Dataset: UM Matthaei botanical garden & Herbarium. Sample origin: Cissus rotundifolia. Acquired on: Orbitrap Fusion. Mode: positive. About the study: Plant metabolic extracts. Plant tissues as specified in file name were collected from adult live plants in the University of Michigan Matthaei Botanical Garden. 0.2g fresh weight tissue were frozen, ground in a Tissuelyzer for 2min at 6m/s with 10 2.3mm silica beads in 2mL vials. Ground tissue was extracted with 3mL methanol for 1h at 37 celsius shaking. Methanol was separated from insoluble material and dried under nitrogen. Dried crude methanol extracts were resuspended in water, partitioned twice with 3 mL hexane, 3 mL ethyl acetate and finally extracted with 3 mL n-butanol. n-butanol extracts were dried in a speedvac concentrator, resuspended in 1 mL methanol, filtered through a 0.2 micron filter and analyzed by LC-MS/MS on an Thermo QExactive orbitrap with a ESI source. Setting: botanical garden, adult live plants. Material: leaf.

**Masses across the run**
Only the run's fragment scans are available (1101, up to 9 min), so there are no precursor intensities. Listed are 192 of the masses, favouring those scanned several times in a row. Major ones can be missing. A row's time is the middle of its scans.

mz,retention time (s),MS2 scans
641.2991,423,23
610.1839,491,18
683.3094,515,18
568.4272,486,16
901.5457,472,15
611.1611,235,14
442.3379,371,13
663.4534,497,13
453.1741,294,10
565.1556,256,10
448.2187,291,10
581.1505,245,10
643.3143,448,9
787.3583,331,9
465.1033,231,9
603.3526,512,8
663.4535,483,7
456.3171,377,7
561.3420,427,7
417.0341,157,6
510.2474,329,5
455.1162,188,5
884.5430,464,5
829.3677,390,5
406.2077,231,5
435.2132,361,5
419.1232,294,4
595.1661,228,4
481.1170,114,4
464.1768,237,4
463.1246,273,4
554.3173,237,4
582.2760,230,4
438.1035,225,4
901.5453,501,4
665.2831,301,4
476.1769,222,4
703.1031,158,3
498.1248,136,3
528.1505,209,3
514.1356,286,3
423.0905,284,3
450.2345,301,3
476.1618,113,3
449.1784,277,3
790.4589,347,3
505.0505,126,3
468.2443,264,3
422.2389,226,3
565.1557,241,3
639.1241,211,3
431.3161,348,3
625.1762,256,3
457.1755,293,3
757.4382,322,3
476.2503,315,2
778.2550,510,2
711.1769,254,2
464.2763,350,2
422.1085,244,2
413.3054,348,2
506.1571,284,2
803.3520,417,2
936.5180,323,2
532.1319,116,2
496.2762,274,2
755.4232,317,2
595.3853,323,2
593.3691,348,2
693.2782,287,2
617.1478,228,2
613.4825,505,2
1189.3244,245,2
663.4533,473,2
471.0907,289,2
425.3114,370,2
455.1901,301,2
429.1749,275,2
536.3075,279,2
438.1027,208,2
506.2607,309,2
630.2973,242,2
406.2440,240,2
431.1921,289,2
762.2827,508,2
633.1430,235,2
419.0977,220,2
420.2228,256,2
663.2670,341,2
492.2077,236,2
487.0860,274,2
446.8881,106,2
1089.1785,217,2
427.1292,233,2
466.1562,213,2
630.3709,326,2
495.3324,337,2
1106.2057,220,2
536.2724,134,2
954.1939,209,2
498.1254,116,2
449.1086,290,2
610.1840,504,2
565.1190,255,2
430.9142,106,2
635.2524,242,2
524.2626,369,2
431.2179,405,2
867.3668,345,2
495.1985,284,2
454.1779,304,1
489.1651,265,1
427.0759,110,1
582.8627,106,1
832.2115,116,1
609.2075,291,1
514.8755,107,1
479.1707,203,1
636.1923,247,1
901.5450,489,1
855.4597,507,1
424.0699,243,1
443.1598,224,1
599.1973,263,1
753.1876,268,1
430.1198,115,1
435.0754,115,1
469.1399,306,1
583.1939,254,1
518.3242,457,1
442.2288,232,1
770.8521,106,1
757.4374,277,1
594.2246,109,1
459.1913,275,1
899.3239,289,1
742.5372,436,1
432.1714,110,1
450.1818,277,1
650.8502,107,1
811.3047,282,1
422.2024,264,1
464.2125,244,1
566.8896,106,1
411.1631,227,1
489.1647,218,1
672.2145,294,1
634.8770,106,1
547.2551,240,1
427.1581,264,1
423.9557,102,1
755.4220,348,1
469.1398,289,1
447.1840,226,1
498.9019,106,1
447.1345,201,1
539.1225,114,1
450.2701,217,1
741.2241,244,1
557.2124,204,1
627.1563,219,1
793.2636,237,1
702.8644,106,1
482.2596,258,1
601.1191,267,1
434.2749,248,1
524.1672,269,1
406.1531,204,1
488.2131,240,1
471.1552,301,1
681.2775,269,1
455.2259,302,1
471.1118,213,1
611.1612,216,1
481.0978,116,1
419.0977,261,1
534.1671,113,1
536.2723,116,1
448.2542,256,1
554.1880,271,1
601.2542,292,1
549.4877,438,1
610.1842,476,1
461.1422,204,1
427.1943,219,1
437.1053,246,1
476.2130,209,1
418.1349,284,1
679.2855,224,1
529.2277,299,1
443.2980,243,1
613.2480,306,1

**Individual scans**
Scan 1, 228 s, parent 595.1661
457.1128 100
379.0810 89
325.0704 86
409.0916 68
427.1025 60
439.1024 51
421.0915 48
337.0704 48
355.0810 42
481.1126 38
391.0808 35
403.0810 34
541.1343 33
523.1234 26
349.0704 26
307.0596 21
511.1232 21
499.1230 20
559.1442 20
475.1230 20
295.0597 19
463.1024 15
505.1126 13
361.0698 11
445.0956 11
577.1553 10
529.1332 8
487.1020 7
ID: Neutral formula C27H30O15 ([M+H]+); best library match Vicenin 2, SMILES O=c1cc(-c2ccc(O)cc2)oc2c(C3OC(CO)C(O)C(O)C3O)c(O)c(C3OC(CO)C(O)C(O)C3O)c(O)c12.
Peak formulas, by exact mass: 559.1442 C27H27O13+ loss of 2 H2O | 541.1343 C27H25O12+ loss of 3 H2O | 523.1234 C27H23O11+ | 511.1232 C26H23O11+ | 505.1126 C27H21O10+ | 499.1230 C25H23O11+ | 481.1126 C25H21O10+ | 463.1024 C25H19O9+ | 457.1128 C23H21O10+ | 427.1025 C22H19O9+ | 355.0810 C19H15O7+ | 337.0704 C19H13O6+ | 325.0704 C18H13O6+ | 307.0596 C18H11O5+ | 295.0597 C17H11O5+

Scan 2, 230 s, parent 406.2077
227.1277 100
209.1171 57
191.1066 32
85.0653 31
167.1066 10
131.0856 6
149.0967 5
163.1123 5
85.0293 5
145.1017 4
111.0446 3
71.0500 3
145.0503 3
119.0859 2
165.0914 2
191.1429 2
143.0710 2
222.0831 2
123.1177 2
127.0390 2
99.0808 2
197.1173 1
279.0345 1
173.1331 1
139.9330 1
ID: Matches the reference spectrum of 12:4+3O fatty acyl hexoside. Formula C18H28O9, ion [M+NH4]+, structure O=C(O)CC1CCC(=O)C1CC=CCCOC1OC(CO)C(O)C(O)C1O. Stereochemistry is not determined.
Peak formulas, by exact mass: 227.1277 C12H19O4+ | 209.1171 C12H17O3+ | 197.1173 C11H17O3+ | 191.1066 C12H15O2+ | 167.1066 C10H15O2+ | 165.0914 C10H13O2+ | 163.1123 C11H15O+ | 149.0967 C10H13O+ | 145.1017 C11H13+ | 145.0503 C6H9O4+ | 143.0710 C7H11O3+ | 131.0856 C10H11+ | 127.0390 C6H7O3+ | 111.0446 C6H7O2+ | 99.0808 C6H11O+ | 85.0653 C5H9O+ | 85.0293 C4H5O2+ | 71.0500 C4H7O+

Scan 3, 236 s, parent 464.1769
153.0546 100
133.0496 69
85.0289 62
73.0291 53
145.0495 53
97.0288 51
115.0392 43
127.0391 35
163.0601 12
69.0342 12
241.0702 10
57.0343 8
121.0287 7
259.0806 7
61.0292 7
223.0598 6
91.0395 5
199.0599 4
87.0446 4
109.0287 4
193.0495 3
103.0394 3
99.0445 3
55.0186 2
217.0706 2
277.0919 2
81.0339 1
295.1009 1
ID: Level 2: Gaultherin | C19H26O12 | [M+NH4]+ | COC(=O)c1ccccc1OC1OC(COC2OCC(O)C(O)C2O)C(O)C(O)C1O Regioisomers cannot be ruled out by MS2.
Peak formulas, by exact mass: 259.0806 C11H15O7+ | 241.0702 C11H13O6+ | 223.0598 C11H11O5+ | 217.0706 C9H13O6+ | 199.0599 C9H11O5+ | 193.0495 C10H9O4+ | 163.0601 C6H11O5+ | 153.0546 C8H9O3+ | 145.0495 C6H9O4+ | 133.0496 C5H9O4+ | 127.0391 C6H7O3+ | 121.0287 C7H5O2+ | 115.0392 C5H7O3+ | 109.0287 C6H5O2+ | 99.0445 C5H7O2+ | 97.0288 C5H5O2+ | 91.0395 C3H7O3+ | 87.0446 C4H7O2+ | 85.0289 C4H5O2+ | 73.0291 C3H5O2+ | 69.0342 C4H5O+ | 61.0292 C2H5O2+ | 57.0343 C3H5O+

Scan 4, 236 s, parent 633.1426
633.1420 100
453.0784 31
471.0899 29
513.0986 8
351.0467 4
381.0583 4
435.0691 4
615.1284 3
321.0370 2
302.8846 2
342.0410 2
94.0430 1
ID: Tentatively Lutonarin, O=c1cc(-c2ccc(O)c(O)c2)oc2cc(OC3OC(CO)C(O)C(O)C3O)c(C3OC(CO)C(O)C(O)C3O)c(O)c12 or a related isomer (C27H30O16, [M+Na]+).
Possible structures for C27H30O16 [M+Na]+ (probability): Lutonarin, O=c1cc(-c2ccc(O)c(O)c2)oc2cc(OC3OC(CO)C(O)C(O)C3O)c(C3OC(CO)C(O)C(O)C3O)c(O)c12: 0.20 | Meloside L, O=c1cc(-c2ccc(O)c(O)c2)oc2cc(O)c(C3OC(CO)C(O)C(O)C3OC3OC(CO)C(O)C(O)C3O)c(O)c12: 0.06 | 2''-O-Galactopyranosylorientin, O=c1cc(-c2ccc(O)c(O)c2)oc2c(C3OC(CO)C(O)C(O)C3OC3OC(CO)C(O)C(O)C3O)c(O)cc(O)c12: 0.04 | none of these: 0.70
Peak formulas, by exact mass: 633.1420 precursor | 471.0899 C21H20NaO11+ | 453.0784 C21H18NaO10+ | 435.0691 C21H16NaO9+ | 381.0583 C18H14NaO8+ | 351.0467 C17H12NaO7+ | 321.0370 C16H10NaO6+

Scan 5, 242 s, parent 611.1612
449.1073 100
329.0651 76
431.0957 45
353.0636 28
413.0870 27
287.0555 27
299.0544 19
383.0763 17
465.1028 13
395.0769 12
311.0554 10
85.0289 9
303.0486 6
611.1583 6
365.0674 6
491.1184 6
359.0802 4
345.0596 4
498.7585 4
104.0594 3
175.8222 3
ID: Comes out with scan 4, and together they fit one molecule, C27H30O16, as [M+Na]+ there and [M+H]+ here. From this scan alone: C27H30O16, [M+H]+, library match (level 2). SMILES c1cc(O)c(O)cc1-c1cc(=O)c2c(O)cc(O)c(C3OC(CO)C(O)C(O)C3OC3OC(CO)C(O)C(O)C3O)c2o1 Stereochemistry is not determined.
Peak formulas, by exact mass: 611.1583 precursor | 491.1184 C23H23O12+ | 449.1073 C21H21O11+ | 413.0870 C21H17O9+ | 383.0763 C20H15O8+ | 329.0651 C17H13O7+ | 311.0554 C17H11O6+ | 299.0544 C16H11O6+ | 287.0555 C15H11O6+ | 85.0289 C4H5O2+

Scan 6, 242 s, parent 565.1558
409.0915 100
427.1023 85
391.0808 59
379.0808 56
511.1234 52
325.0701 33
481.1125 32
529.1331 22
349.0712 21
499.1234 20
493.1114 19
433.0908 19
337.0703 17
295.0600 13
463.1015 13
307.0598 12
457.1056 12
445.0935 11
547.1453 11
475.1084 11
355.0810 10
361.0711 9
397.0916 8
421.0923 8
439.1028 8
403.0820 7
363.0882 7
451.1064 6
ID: [M+H]+ of Isoschaftoside (C26H28O14); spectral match. O=c1cc(-c2ccc(O)cc2)oc2c(C3OC(CO)C(O)C(O)C3O)c(O)c(C3OCC(O)C(O)C3O)c(O)c12 Alternative with the same formula: Schaftoside (O=c1cc(-c2ccc(O)cc2)oc2c(C3OCC(O)C(O)C3O)c(O)c(C3OC(CO)C(O)C(O)C3O)c(O)c12).
Peak formulas, by exact mass: 529.1331 C26H25O12+ loss of 2 H2O | 511.1234 C26H23O11+ loss of 3 H2O | 499.1234 C25H23O11+ | 493.1114 C26H21O10+ | 481.1125 C25H21O10+ | 475.1084 C19H23O14+ loss of C7H6 | 463.1015 C25H19O9+ | 445.0935 C25H17O8+ | 439.1028 C23H19O9+ | 433.0908 C24H17O8+ | 427.1023 C22H19O9+ | 421.0923 C23H17O8+ | 403.0820 C23H15O7+ | 355.0810 C19H15O7+ | 337.0703 C19H13O6+ | 325.0701 C18H13O6+ | 307.0598 C18H11O5+ | 295.0600 C17H11O5+

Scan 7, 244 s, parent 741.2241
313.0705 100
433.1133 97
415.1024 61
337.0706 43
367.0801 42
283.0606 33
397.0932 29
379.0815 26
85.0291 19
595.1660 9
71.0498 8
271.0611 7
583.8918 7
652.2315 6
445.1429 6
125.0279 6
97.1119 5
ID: Tentatively 7-O-[alpha-rhamnosyl-(1->2)-glucosyl]isovitexin, CC1OC(OC2C(Oc3cc4oc(-c5ccc(O)cc5)cc(=O)c4c(O)c3C3OC(CO)C(O)C(O)C3O)OC(CO)C(O)C2O)C(O)C(O)C1O or a related isomer (C33H40O19, [M+H]+).
Possible structures for C33H40O19 [M+H]+ (probability): 7-O-[alpha-rhamnosyl-(1->2)-glucosyl]isovitexin, CC1OC(OC2C(Oc3cc4oc(-c5ccc(O)cc5)cc(=O)c4c(O)c3C3OC(CO)C(O)C(O)C3O)OC(CO)C(O)C2O)C(O)C(O)C1O: 0.21 | CC1OC(OCC2OC(Oc3cc4oc(-c5ccc(O)cc5)cc(=O)c4c(O)c3C3OC(CO)C(O)C(O)C3O)C(O)C(O)C2O)C(O)C(O)C1O: 0.04 | none of these: 0.75
Peak formulas, by exact mass: 595.1660 C27H31O15+ | 433.1133 C21H21O10+ | 415.1024 C21H19O9+ | 397.0932 C21H17O8+ | 379.0815 C21H15O7+ | 367.0801 C20H15O7+ | 337.0706 C19H13O6+ | 313.0705 C17H13O6+ | 283.0606 C16H11O5+ | 271.0611 C15H11O5+ | 85.0291 C4H5O2+ | 71.0498 C4H7O+

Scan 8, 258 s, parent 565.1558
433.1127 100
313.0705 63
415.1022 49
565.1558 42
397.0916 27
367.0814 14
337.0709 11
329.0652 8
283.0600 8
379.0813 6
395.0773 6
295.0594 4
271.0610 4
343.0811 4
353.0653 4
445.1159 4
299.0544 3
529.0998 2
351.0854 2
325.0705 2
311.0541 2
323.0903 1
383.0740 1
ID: Likely formula C26H28O14 ([M+H]+, ion C26H29O14+).
Possible structures for C26H28O14 [M+H]+ (probability): O=c1cc(-c2ccc(O)cc2)oc2c(C3OC(CO)C(O)C(O)C3OC3OCC(O)C(O)C3O)c(O)cc(O)c12: 0.34 | Isovitexin 2''-O-arabinoside, O=c1cc(-c2ccc(O)cc2)oc2cc(O)c(C3OC(CO)C(O)C(O)C3OC3OCC(O)C(O)C3O)c(O)c12: 0.13 | none of these: 0.53
Peak formulas, by exact mass: 565.1558 precursor | 433.1127 C21H21O10+ | 415.1022 C21H19O9+ | 397.0916 C21H17O8+ | 367.0814 C20H15O7+ | 337.0709 C19H13O6+ | 329.0652 C17H13O7+ | 313.0705 C17H13O6+ | 295.0594 C17H11O5+ | 283.0600 C16H11O5+

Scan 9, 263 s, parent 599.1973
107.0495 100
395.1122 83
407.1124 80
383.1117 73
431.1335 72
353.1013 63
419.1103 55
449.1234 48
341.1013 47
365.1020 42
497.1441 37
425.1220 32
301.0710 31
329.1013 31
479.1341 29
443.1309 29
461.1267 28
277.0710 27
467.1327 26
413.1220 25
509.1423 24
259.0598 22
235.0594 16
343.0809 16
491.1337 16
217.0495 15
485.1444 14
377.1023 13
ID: Tentatively Phloretin + C-Hex, C-Hex, O=C(CCc1ccc(O)cc1)c1c(O)c(C2OC(CO)C(O)C(O)C2O)c(O)c(C2OC(CO)C(O)C(O)C2O)c1O (C27H34O15, [M+H]+).

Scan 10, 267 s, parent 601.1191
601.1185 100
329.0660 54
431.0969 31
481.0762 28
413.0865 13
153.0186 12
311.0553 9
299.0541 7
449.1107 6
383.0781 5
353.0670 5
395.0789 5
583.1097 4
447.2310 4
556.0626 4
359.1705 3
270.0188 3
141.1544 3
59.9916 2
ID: Tentatively O=C(OC1C(c2c(O)cc(O)c3c(=O)cc(-c4ccc(O)c(O)c4)oc23)OC(CO)C(O)C1O)c1cc(O)c(O)c(O)c1 or a related isomer (C28H24O15, [M+H]+).
Possible structures for C28H24O15 [M+H]+ (probability): O=C(OC1C(c2c(O)cc(O)c3c(=O)cc(-c4ccc(O)c(O)c4)oc23)OC(CO)C(O)C1O)c1cc(O)c(O)c(O)c1: 0.31 | 2''-O-Galloylisoorientin, O=C(OC1C(c2c(O)cc3oc(-c4ccc(O)c(O)c4)cc(=O)c3c2O)OC(CO)C(O)C1O)c1cc(O)c(O)c(O)c1: 0.05 | none of these: 0.64
Peak formulas, by exact mass: 601.1185 precursor | 583.1097 C28H23O14+ loss of H2O | 481.0762 C24H17O11+ | 431.0969 C21H19O10+ | 413.0865 C21H17O9+ | 383.0781 C20H15O8+ | 353.0670 C19H13O7+ | 329.0660 C17H13O7+ | 311.0553 C17H11O6+ | 299.0541 C16H11O6+ | 153.0186 C7H5O4+

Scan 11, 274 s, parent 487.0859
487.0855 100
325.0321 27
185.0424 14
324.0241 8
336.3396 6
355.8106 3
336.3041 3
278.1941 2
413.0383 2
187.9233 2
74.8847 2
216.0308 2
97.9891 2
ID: Tentatively Hyperoside, O=c1c(OC2OC(CO)C(O)C(O)C2O)c(-c2ccc(O)c(O)c2)oc2cc(O)cc(O)c12 or a related isomer (C21H20O12, [M+Na]+). Likely class: Flavonoids. A better scan would help confirm this.
Possible structures for C21H20O12 [M+Na]+ (probability): Hyperoside, O=c1c(OC2OC(CO)C(O)C(O)C2O)c(-c2ccc(O)c(O)c2)oc2cc(O)cc(O)c12: 0.31 | O=c1c(OC2OC(CO)C(O)C(O)C2O)c(-c2ccc(O)cc2O)oc2cc(O)cc(O)c12: 0.07 | O=c1c(OC2OC(CO)C(O)C(O)C2O)c(-c2cc(O)cc(O)c2)oc2cc(O)cc(O)c12: 0.05 | Spiraeoside, O=c1c(O)c(-c2ccc(OC3OC(CO)C(O)C(O)C3O)c(O)c2)oc2cc(O)cc(O)c12: 0.04 | Isoquercitroside, O=c1c(OC2OC(C(O)CO)C(O)C2O)c(-c2ccc(O)c(O)c2)oc2cc(O)cc(O)c12: 0.03 | none of these: 0.50
Peak formulas, by exact mass: 487.0855 precursor | 325.0321 C15H10NaO7+ | 324.0241 C15H9NaO7+• | 185.0424 C6H10NaO5+

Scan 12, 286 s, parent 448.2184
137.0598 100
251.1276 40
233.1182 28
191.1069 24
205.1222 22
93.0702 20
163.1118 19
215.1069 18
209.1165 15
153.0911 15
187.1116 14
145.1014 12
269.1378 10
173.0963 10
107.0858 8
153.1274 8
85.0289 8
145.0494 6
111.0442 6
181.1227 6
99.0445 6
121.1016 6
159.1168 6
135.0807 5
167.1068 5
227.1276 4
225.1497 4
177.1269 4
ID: Likely formula C20H30O10 ([M+NH4]+, ion C20H34NO10+).
Peak formulas, by exact mass: 269.1378 C14H21O5+ | 251.1276 C14H19O4+ | 233.1182 C14H17O3+ | 227.1276 C12H19O4+ | 225.1497 C13H21O3+ | 215.1069 C14H15O2+ | 209.1165 C12H17O3+ | 205.1222 C13H17O2+ | 191.1069 C12H15O2+ | 187.1116 C13H15O+ | 181.1227 C11H17O2+ | 177.1269 C12H17O+ | 173.0963 C12H13O+ | 167.1068 C10H15O2+ | 163.1118 C11H15O+ | 159.1168 C12H15+ | 153.1274 C10H17O+ | 153.0911 C9H13O2+ | 145.1014 C11H13+ | 145.0494 C6H9O4+ | 137.0598 C8H9O2+ | 135.0807 C9H11O+ | 121.1016 C9H13+ | 111.0442 C6H7O2+ | 107.0858 C8H11+ | 99.0445 C5H7O2+ | 93.0702 C7H9+ | 85.0289 C4H5O2+

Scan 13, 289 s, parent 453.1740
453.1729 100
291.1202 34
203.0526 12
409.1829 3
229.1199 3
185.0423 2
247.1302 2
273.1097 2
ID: Comes out with scan 12, and together they fit one molecule, C20H30O10, as [M+NH4]+ there and [M+Na]+ here. So this ion is probably C20H30NaO10+.
Peak formulas, by exact mass: 453.1729 precursor | 409.1829 C19H30NaO8+ loss of CO2 | 291.1202 C14H20NaO5+ | 273.1097 C14H18NaO4+ | 247.1302 C13H20NaO3+ | 229.1199 C13H18NaO2+ | 203.0526 C6H12NaO6+ | 185.0423 C6H10NaO5+

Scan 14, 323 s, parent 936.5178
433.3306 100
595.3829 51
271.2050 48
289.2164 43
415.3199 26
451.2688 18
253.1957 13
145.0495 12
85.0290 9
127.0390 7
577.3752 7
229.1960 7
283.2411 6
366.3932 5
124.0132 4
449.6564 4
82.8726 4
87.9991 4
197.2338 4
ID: Tentatively CC1CCC2(OC1)OC1CC3C4CCC5CC(OC6OC(CO)C(OC7OC(CO)C(O)C(O)C7OC7OC(CO)C(O)C(O)C7O)C(O)C6O)C(O)CC5(C)C4CCC3(C)C1C2C or a related isomer (C45H74O19, [M+NH4]+).
Peak formulas, by exact mass: 595.3829 C33H55O9+ | 577.3752 C33H53O8+ | 451.2688 C25H39O7+ | 433.3306 C27H45O4+ | 415.3199 C27H43O3+ | 289.2164 C19H29O2+ | 283.2411 C21H31+ | 271.2050 C19H27O+ | 253.1957 C19H25+ | 229.1960 C17H25+ | 145.0495 C6H9O4+ | 127.0390 C6H7O3+ | 85.0290 C4H5O2+

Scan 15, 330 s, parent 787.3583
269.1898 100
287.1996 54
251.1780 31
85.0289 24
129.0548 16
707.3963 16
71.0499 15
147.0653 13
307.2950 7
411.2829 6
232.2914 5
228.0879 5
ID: Likely formula C38H58O15S ([M+H]+, ion C38H59O15S+). Likely class: Steroids and steroid derivatives.
Possible structures for C38H58O15S [M+H]+ (probability): C=C1CCC2(OC1)OC1CC3C4CC=C5CC(O)CC(OC6OCC(OS(=O)(=O)O)C(O)C6OC6OC(C)C(O)C(O)C6O)C5(C)C4CCC3(C)C1C2C: 0.43 | C=C1COC2(CC1O)OC1CC3C4CC=C5CC(O)CC(OC6OCC(S(=O)(=O)O)C(O)C6OC6OC(C)C(O)C(O)C6O)C5(C)C4CCC3(C)C1C2C: 0.03 | none of these: 0.54
Peak formulas, by exact mass: 269.1898 C19H25O+ | 147.0653 C6H11O4+ | 129.0548 C6H9O3+ | 85.0289 C4H5O2+ | 71.0499 C4H7O+

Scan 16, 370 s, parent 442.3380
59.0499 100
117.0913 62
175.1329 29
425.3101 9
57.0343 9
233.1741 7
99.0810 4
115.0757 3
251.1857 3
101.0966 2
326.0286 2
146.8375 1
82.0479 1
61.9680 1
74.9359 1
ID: Likely PPG (7), CC(O)COC(C)COC(C)COC(C)COC(C)COC(C)COC(C)CO (C21H44O8, [M+NH4]+). Likely class: Organooxygen compounds.
Possible structures for C21H44O8 [M+NH4]+ (probability): PPG (7), CC(O)COC(C)COC(C)COC(C)COC(C)COC(C)COC(C)CO: 0.86 | CC(O)COCC(C)OCC(C)OCC(C)OCC(C)OCC(C)OCC(C)O: 0.03 | none of these: 0.11
Peak formulas, by exact mass: 425.3101 C21H45O8+ loss of NH3 | 233.1741 C12H25O4+ | 175.1329 C9H19O3+ | 117.0913 C6H13O2+ | 59.0499 C3H7O+ | 57.0343 C3H5O+

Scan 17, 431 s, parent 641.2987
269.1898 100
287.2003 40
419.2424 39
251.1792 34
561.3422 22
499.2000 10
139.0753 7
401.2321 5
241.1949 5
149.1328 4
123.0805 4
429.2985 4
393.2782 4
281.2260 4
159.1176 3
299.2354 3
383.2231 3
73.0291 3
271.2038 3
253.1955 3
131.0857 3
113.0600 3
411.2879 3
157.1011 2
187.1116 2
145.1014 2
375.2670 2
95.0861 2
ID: Likely formula C32H48O11S ([M+H]+, ion C32H49O11S+).
Peak formulas, by exact mass: 561.3422 C32H49O8+ loss of SO3 | 499.2000 C24H35O9S+ | 419.2424 C24H35O6+ | 401.2321 C24H33O5+ | 287.2003 C19H27O2+ | 269.1898 C19H25O+ | 251.1792 C19H23+ | 241.1949 C18H25+ | 149.1328 C11H17+ | 139.0753 C8H11O2+ | 123.0805 C8H11O+

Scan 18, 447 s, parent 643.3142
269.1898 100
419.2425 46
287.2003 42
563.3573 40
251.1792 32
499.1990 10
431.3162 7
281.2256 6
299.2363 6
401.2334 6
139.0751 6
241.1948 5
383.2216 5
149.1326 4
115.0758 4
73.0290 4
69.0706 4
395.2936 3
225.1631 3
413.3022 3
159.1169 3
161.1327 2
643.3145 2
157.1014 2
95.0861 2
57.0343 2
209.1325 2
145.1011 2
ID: Likely formula C32H50O11S ([M+H]+, ion C32H51O11S+).
Peak formulas, by exact mass: 643.3145 precursor | 563.3573 C32H51O8+ loss of SO3 | 499.1990 C24H35O9S+ | 431.3162 C27H43O4+ | 419.2425 C24H35O6+ | 401.2334 C24H33O5+ | 383.2216 C24H31O4+ | 299.2363 C21H31O+ | 287.2003 C19H27O2+ | 281.2256 C21H29+ | 269.1898 C19H25O+ | 251.1792 C19H23+ | 241.1948 C18H25+ | 139.0751 C8H11O2+

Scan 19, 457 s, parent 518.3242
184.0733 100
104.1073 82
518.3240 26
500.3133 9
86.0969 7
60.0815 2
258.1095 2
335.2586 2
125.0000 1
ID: lysophosphatidylcholine; LPC 18:3; C26H48NO7P; [M+H]+. Double-bond position and branching are not determined.
Peak formulas, by exact mass: 518.3240 precursor | 500.3133 C26H47NO6P+ loss of H2O | 184.0733 C5H15NO4P+ | 104.1073 C5H14NO+ | 86.0969 C5H12N+

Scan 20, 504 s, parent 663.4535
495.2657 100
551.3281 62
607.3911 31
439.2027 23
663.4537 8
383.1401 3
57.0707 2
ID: Level 2: Tris(2,4-di-tert-butylphenyl)phosphate | C42H63O4P | [M+H]+ | CC(C)(C)c1ccc(OP(=O)(Oc2ccc(C(C)(C)C)cc2C(C)(C)C)Oc2ccc(C(C)(C)C)cc2C(C)(C)C)c(C(C)(C)C)c1.
Peak formulas, by exact mass: 663.4537 precursor | 607.3911 C38H56O4P+ loss of C4H8 | 551.3281 C34H48O4P+ | 495.2657 C30H40O4P+ | 439.2027 C26H32O4P+ | 383.1401 C22H24O4P+

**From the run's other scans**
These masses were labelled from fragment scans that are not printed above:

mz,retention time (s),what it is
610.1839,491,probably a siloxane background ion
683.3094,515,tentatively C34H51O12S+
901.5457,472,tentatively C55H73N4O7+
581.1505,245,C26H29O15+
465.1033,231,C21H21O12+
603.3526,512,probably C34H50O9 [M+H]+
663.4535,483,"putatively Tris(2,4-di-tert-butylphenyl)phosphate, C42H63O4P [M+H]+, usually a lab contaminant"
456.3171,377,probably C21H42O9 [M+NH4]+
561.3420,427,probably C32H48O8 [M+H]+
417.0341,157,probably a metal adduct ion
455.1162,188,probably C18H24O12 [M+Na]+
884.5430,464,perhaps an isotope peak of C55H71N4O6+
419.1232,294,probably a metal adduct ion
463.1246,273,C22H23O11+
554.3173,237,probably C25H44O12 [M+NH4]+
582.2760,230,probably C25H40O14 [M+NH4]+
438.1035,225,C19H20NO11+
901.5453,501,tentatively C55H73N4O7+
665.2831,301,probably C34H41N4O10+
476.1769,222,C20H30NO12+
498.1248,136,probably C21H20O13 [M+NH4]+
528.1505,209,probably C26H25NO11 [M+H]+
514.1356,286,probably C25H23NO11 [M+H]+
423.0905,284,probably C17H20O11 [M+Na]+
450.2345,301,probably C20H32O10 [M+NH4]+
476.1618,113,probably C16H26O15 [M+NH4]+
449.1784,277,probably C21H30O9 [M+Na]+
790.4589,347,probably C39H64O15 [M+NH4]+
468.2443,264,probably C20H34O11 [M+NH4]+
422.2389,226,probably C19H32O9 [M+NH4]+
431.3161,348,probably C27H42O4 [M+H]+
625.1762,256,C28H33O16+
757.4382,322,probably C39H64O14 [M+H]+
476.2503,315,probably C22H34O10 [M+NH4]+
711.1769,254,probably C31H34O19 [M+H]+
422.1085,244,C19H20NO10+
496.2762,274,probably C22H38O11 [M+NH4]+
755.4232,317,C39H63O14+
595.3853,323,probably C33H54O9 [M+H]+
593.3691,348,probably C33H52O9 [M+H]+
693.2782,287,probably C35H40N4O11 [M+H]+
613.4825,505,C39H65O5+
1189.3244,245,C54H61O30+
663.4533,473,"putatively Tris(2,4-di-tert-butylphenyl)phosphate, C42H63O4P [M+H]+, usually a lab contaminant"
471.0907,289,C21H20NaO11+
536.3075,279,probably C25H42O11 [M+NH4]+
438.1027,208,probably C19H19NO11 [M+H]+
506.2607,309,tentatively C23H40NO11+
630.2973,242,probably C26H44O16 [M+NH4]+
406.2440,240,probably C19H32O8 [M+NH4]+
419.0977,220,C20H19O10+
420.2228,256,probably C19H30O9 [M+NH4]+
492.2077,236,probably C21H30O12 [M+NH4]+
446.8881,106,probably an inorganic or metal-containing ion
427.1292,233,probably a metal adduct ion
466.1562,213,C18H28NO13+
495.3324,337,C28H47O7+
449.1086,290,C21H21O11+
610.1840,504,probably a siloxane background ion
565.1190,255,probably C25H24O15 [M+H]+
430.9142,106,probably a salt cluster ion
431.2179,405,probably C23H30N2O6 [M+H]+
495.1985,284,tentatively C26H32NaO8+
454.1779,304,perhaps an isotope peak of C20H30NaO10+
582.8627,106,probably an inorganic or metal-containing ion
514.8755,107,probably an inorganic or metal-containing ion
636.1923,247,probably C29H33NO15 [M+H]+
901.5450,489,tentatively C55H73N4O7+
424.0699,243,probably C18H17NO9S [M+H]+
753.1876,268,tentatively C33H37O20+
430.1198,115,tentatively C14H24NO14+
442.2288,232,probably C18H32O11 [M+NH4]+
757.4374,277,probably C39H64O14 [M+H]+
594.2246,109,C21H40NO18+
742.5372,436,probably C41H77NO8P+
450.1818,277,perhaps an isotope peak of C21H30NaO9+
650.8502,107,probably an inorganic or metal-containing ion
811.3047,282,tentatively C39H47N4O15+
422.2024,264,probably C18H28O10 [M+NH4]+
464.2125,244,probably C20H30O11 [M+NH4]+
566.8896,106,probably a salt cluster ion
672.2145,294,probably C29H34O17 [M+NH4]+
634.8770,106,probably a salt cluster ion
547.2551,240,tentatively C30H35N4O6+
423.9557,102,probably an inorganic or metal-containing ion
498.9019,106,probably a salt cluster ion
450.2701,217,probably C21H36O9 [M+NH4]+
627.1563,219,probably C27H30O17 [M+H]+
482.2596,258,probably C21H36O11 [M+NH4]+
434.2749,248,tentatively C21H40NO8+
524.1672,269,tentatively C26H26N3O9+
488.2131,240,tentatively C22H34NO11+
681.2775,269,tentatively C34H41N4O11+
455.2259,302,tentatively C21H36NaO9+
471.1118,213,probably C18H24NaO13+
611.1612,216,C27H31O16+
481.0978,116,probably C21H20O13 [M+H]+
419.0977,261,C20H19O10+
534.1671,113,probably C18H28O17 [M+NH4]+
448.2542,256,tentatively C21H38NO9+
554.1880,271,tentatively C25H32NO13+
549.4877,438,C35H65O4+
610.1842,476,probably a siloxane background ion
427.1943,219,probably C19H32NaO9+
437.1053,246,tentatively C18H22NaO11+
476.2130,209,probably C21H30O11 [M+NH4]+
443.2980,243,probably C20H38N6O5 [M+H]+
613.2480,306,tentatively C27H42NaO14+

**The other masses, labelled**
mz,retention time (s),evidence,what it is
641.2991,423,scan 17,probably C32H48O11S [M+H]+
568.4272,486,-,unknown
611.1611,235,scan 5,"putatively O=c1cc(-c2ccc(O)c(O)c2)oc2c(C3OC(CO)C(O)C(O)C3OC3OC(CO)C(O)C(O)C3O)c(O)cc(O)c12 or an isomer, C27H30O16 [M+H]+"
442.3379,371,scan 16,"likely PPG (7), C21H44O8 [M+NH4]+, usually a lab contaminant"
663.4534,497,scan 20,"putatively Tris(2,4-di-tert-butylphenyl)phosphate, C42H63O4P [M+H]+, usually a lab contaminant"
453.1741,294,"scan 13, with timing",probably [M+Na]+ of the molecule that gives 448.2187 (C20H30O10)
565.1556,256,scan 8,probably C26H28O14 [M+H]+
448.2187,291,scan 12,probably C20H30O10 [M+NH4]+
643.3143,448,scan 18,probably C32H50O11S [M+H]+
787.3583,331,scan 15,probably C38H58O15S [M+H]+
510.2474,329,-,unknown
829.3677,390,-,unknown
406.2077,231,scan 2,"putatively 12:4+3O fatty acyl hexoside or an isomer, C18H28O9 [M+NH4]+"
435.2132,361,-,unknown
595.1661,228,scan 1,"putatively Vicenin 2, C27H30O15 [M+H]+"
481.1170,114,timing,probably [M+Na]+ of the molecule that gives 476.1618 (C16H26O15)
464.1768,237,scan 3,"putatively Gaultherin or an isomer, C19H26O12 [M+NH4]+"
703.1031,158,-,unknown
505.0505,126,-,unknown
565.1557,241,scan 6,"putatively Isoschaftoside or an isomer, C26H28O14 [M+H]+"
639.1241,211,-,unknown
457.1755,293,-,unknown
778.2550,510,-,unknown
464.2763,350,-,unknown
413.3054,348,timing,probably [M+H-H2O]+ of the molecule that gives 431.3161 (C27H42O4)
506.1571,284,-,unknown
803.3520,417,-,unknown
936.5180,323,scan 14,"tentatively CC1CCC2(OC1)OC1CC3C4CCC5CC(OC6OC(CO)C(OC7OC(CO)C(O)C(O)C7OC7OC(CO)C(O)C(O)C7O)C(O)C6O)C(O)CC5(C)C4CCC3(C)C1C2C or an isomer, C45H74O19 [M+NH4]+"
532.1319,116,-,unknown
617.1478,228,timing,probably [M+Na]+ of the molecule that gives 595.1661 (putatively Vicenin 2)
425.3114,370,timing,"probably [M+H]+ of the molecule that gives 442.3379 (likely PPG (7)), usually a lab contaminant"
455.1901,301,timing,probably [M+Na]+ of the molecule that gives 450.2345 (C20H32O10)
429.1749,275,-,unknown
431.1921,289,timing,probably [M+H]+ of the molecule that gives 448.2187 (C20H30O10)
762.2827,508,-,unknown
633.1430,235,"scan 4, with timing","tentatively Lutonarin or an isomer, C27H30O16 [M+Na]+, though it may just be [M+Na]+ of the molecule that gives 611.1611 (C27H30O16)"
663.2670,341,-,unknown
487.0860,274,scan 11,"tentatively Hyperoside or an isomer, C21H20O12 [M+Na]+"
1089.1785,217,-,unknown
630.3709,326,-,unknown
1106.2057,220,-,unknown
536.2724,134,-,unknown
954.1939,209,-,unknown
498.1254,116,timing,probably [M+NH4]+ of the molecule that gives 481.0978 (C21H20O13)
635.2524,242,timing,probably [M+Na]+ of the molecule that gives 630.2973 (C26H44O16)
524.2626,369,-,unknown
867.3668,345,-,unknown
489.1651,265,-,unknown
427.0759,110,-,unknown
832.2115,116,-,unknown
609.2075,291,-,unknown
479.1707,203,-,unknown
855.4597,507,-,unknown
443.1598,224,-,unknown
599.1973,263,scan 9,"tentatively Phloretin + C-Hex, C-Hex, C27H34O15 [M+H]+"
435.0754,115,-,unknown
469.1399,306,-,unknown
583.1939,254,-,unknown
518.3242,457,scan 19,"LPC 18:3, C26H48NO7P [M+H]+"
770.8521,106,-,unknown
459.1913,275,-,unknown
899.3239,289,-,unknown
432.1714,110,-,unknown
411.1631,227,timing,probably [M+Na]+ of the molecule that gives 406.2077 (putatively 12:4+3O fatty acyl hexoside or an isomer)
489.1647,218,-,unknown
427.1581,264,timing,probably [M+Na]+ of the molecule that gives 422.2024 (C18H28O10)
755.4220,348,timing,probably [M+H-H2O]+ of the molecule that gives 790.4589 (C39H64O15)
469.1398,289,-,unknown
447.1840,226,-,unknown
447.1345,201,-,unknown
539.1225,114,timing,probably [M+Na]+ of the molecule that gives 534.1671 (C18H28O17)
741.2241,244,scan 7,"tentatively 7-O-[alpha-rhamnosyl-(1->2)-glucosyl]isovitexin or an isomer, C33H40O19 [M+H]+"
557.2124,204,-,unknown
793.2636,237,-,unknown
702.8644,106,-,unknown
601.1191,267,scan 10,"tentatively O=C(OC1C(c2c(O)cc(O)c3c(=O)cc(-c4ccc(O)c(O)c4)oc23)OC(CO)C(O)C1O)c1cc(O)c(O)c(O)c1 or an isomer, C28H24O15 [M+H]+"
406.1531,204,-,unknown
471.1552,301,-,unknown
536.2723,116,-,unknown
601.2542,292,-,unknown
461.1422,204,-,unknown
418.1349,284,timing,probably [M+NH4]+ of the molecule that gives 423.0905 (C17H20O11)
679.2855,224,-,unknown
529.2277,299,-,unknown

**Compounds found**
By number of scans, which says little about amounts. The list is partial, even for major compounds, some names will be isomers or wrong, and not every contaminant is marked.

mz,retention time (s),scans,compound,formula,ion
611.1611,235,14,putatively O=c1cc(-c2ccc(O)c(O)c2)oc2c(C3OC(CO)C(O)C(O)C3OC3OC(CO)C(O)C(O)C3O)c(O)cc(O)c12 or an isomer,C27H30O16,[M+H]+
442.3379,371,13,"likely PPG (7), usually a lab contaminant",C21H44O8,[M+NH4]+
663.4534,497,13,"putatively Tris(2,4-di-tert-butylphenyl)phosphate, usually a lab contaminant",C42H63O4P,[M+H]+
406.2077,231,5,putatively 12:4+3O fatty acyl hexoside or an isomer,C18H28O9,[M+NH4]+
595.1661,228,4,putatively Vicenin 2,C27H30O15,[M+H]+
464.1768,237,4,putatively Gaultherin or an isomer,C19H26O12,[M+NH4]+
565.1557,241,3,putatively Isoschaftoside or an isomer,C26H28O14,[M+H]+
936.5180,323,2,tentatively CC1CCC2(OC1)OC1CC3C4CCC5CC(OC6OC(CO)C(OC7OC(CO)C(O)C(O)C7OC7OC(CO)C(O)C(O)C7O)C(O)C6O)C(O)CC5(C)C4CCC3(C)C1C2C or an isomer,C45H74O19,[M+NH4]+
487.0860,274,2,tentatively Hyperoside or an isomer,C21H20O12,[M+Na]+
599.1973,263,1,"tentatively Phloretin + C-Hex, C-Hex",C27H34O15,[M+H]+
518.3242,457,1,LPC 18:3,C26H48NO7P,[M+H]+
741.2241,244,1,tentatively 7-O-[alpha-rhamnosyl-(1->2)-glucosyl]isovitexin or an isomer,C33H40O19,[M+H]+
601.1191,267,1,tentatively O=C(OC1C(c2c(O)cc(O)c3c(=O)cc(-c4ccc(O)c(O)c4)oc23)OC(CO)C(O)C1O)c1cc(O)c(O)c(O)c1 or an isomer,C28H24O15,[M+H]+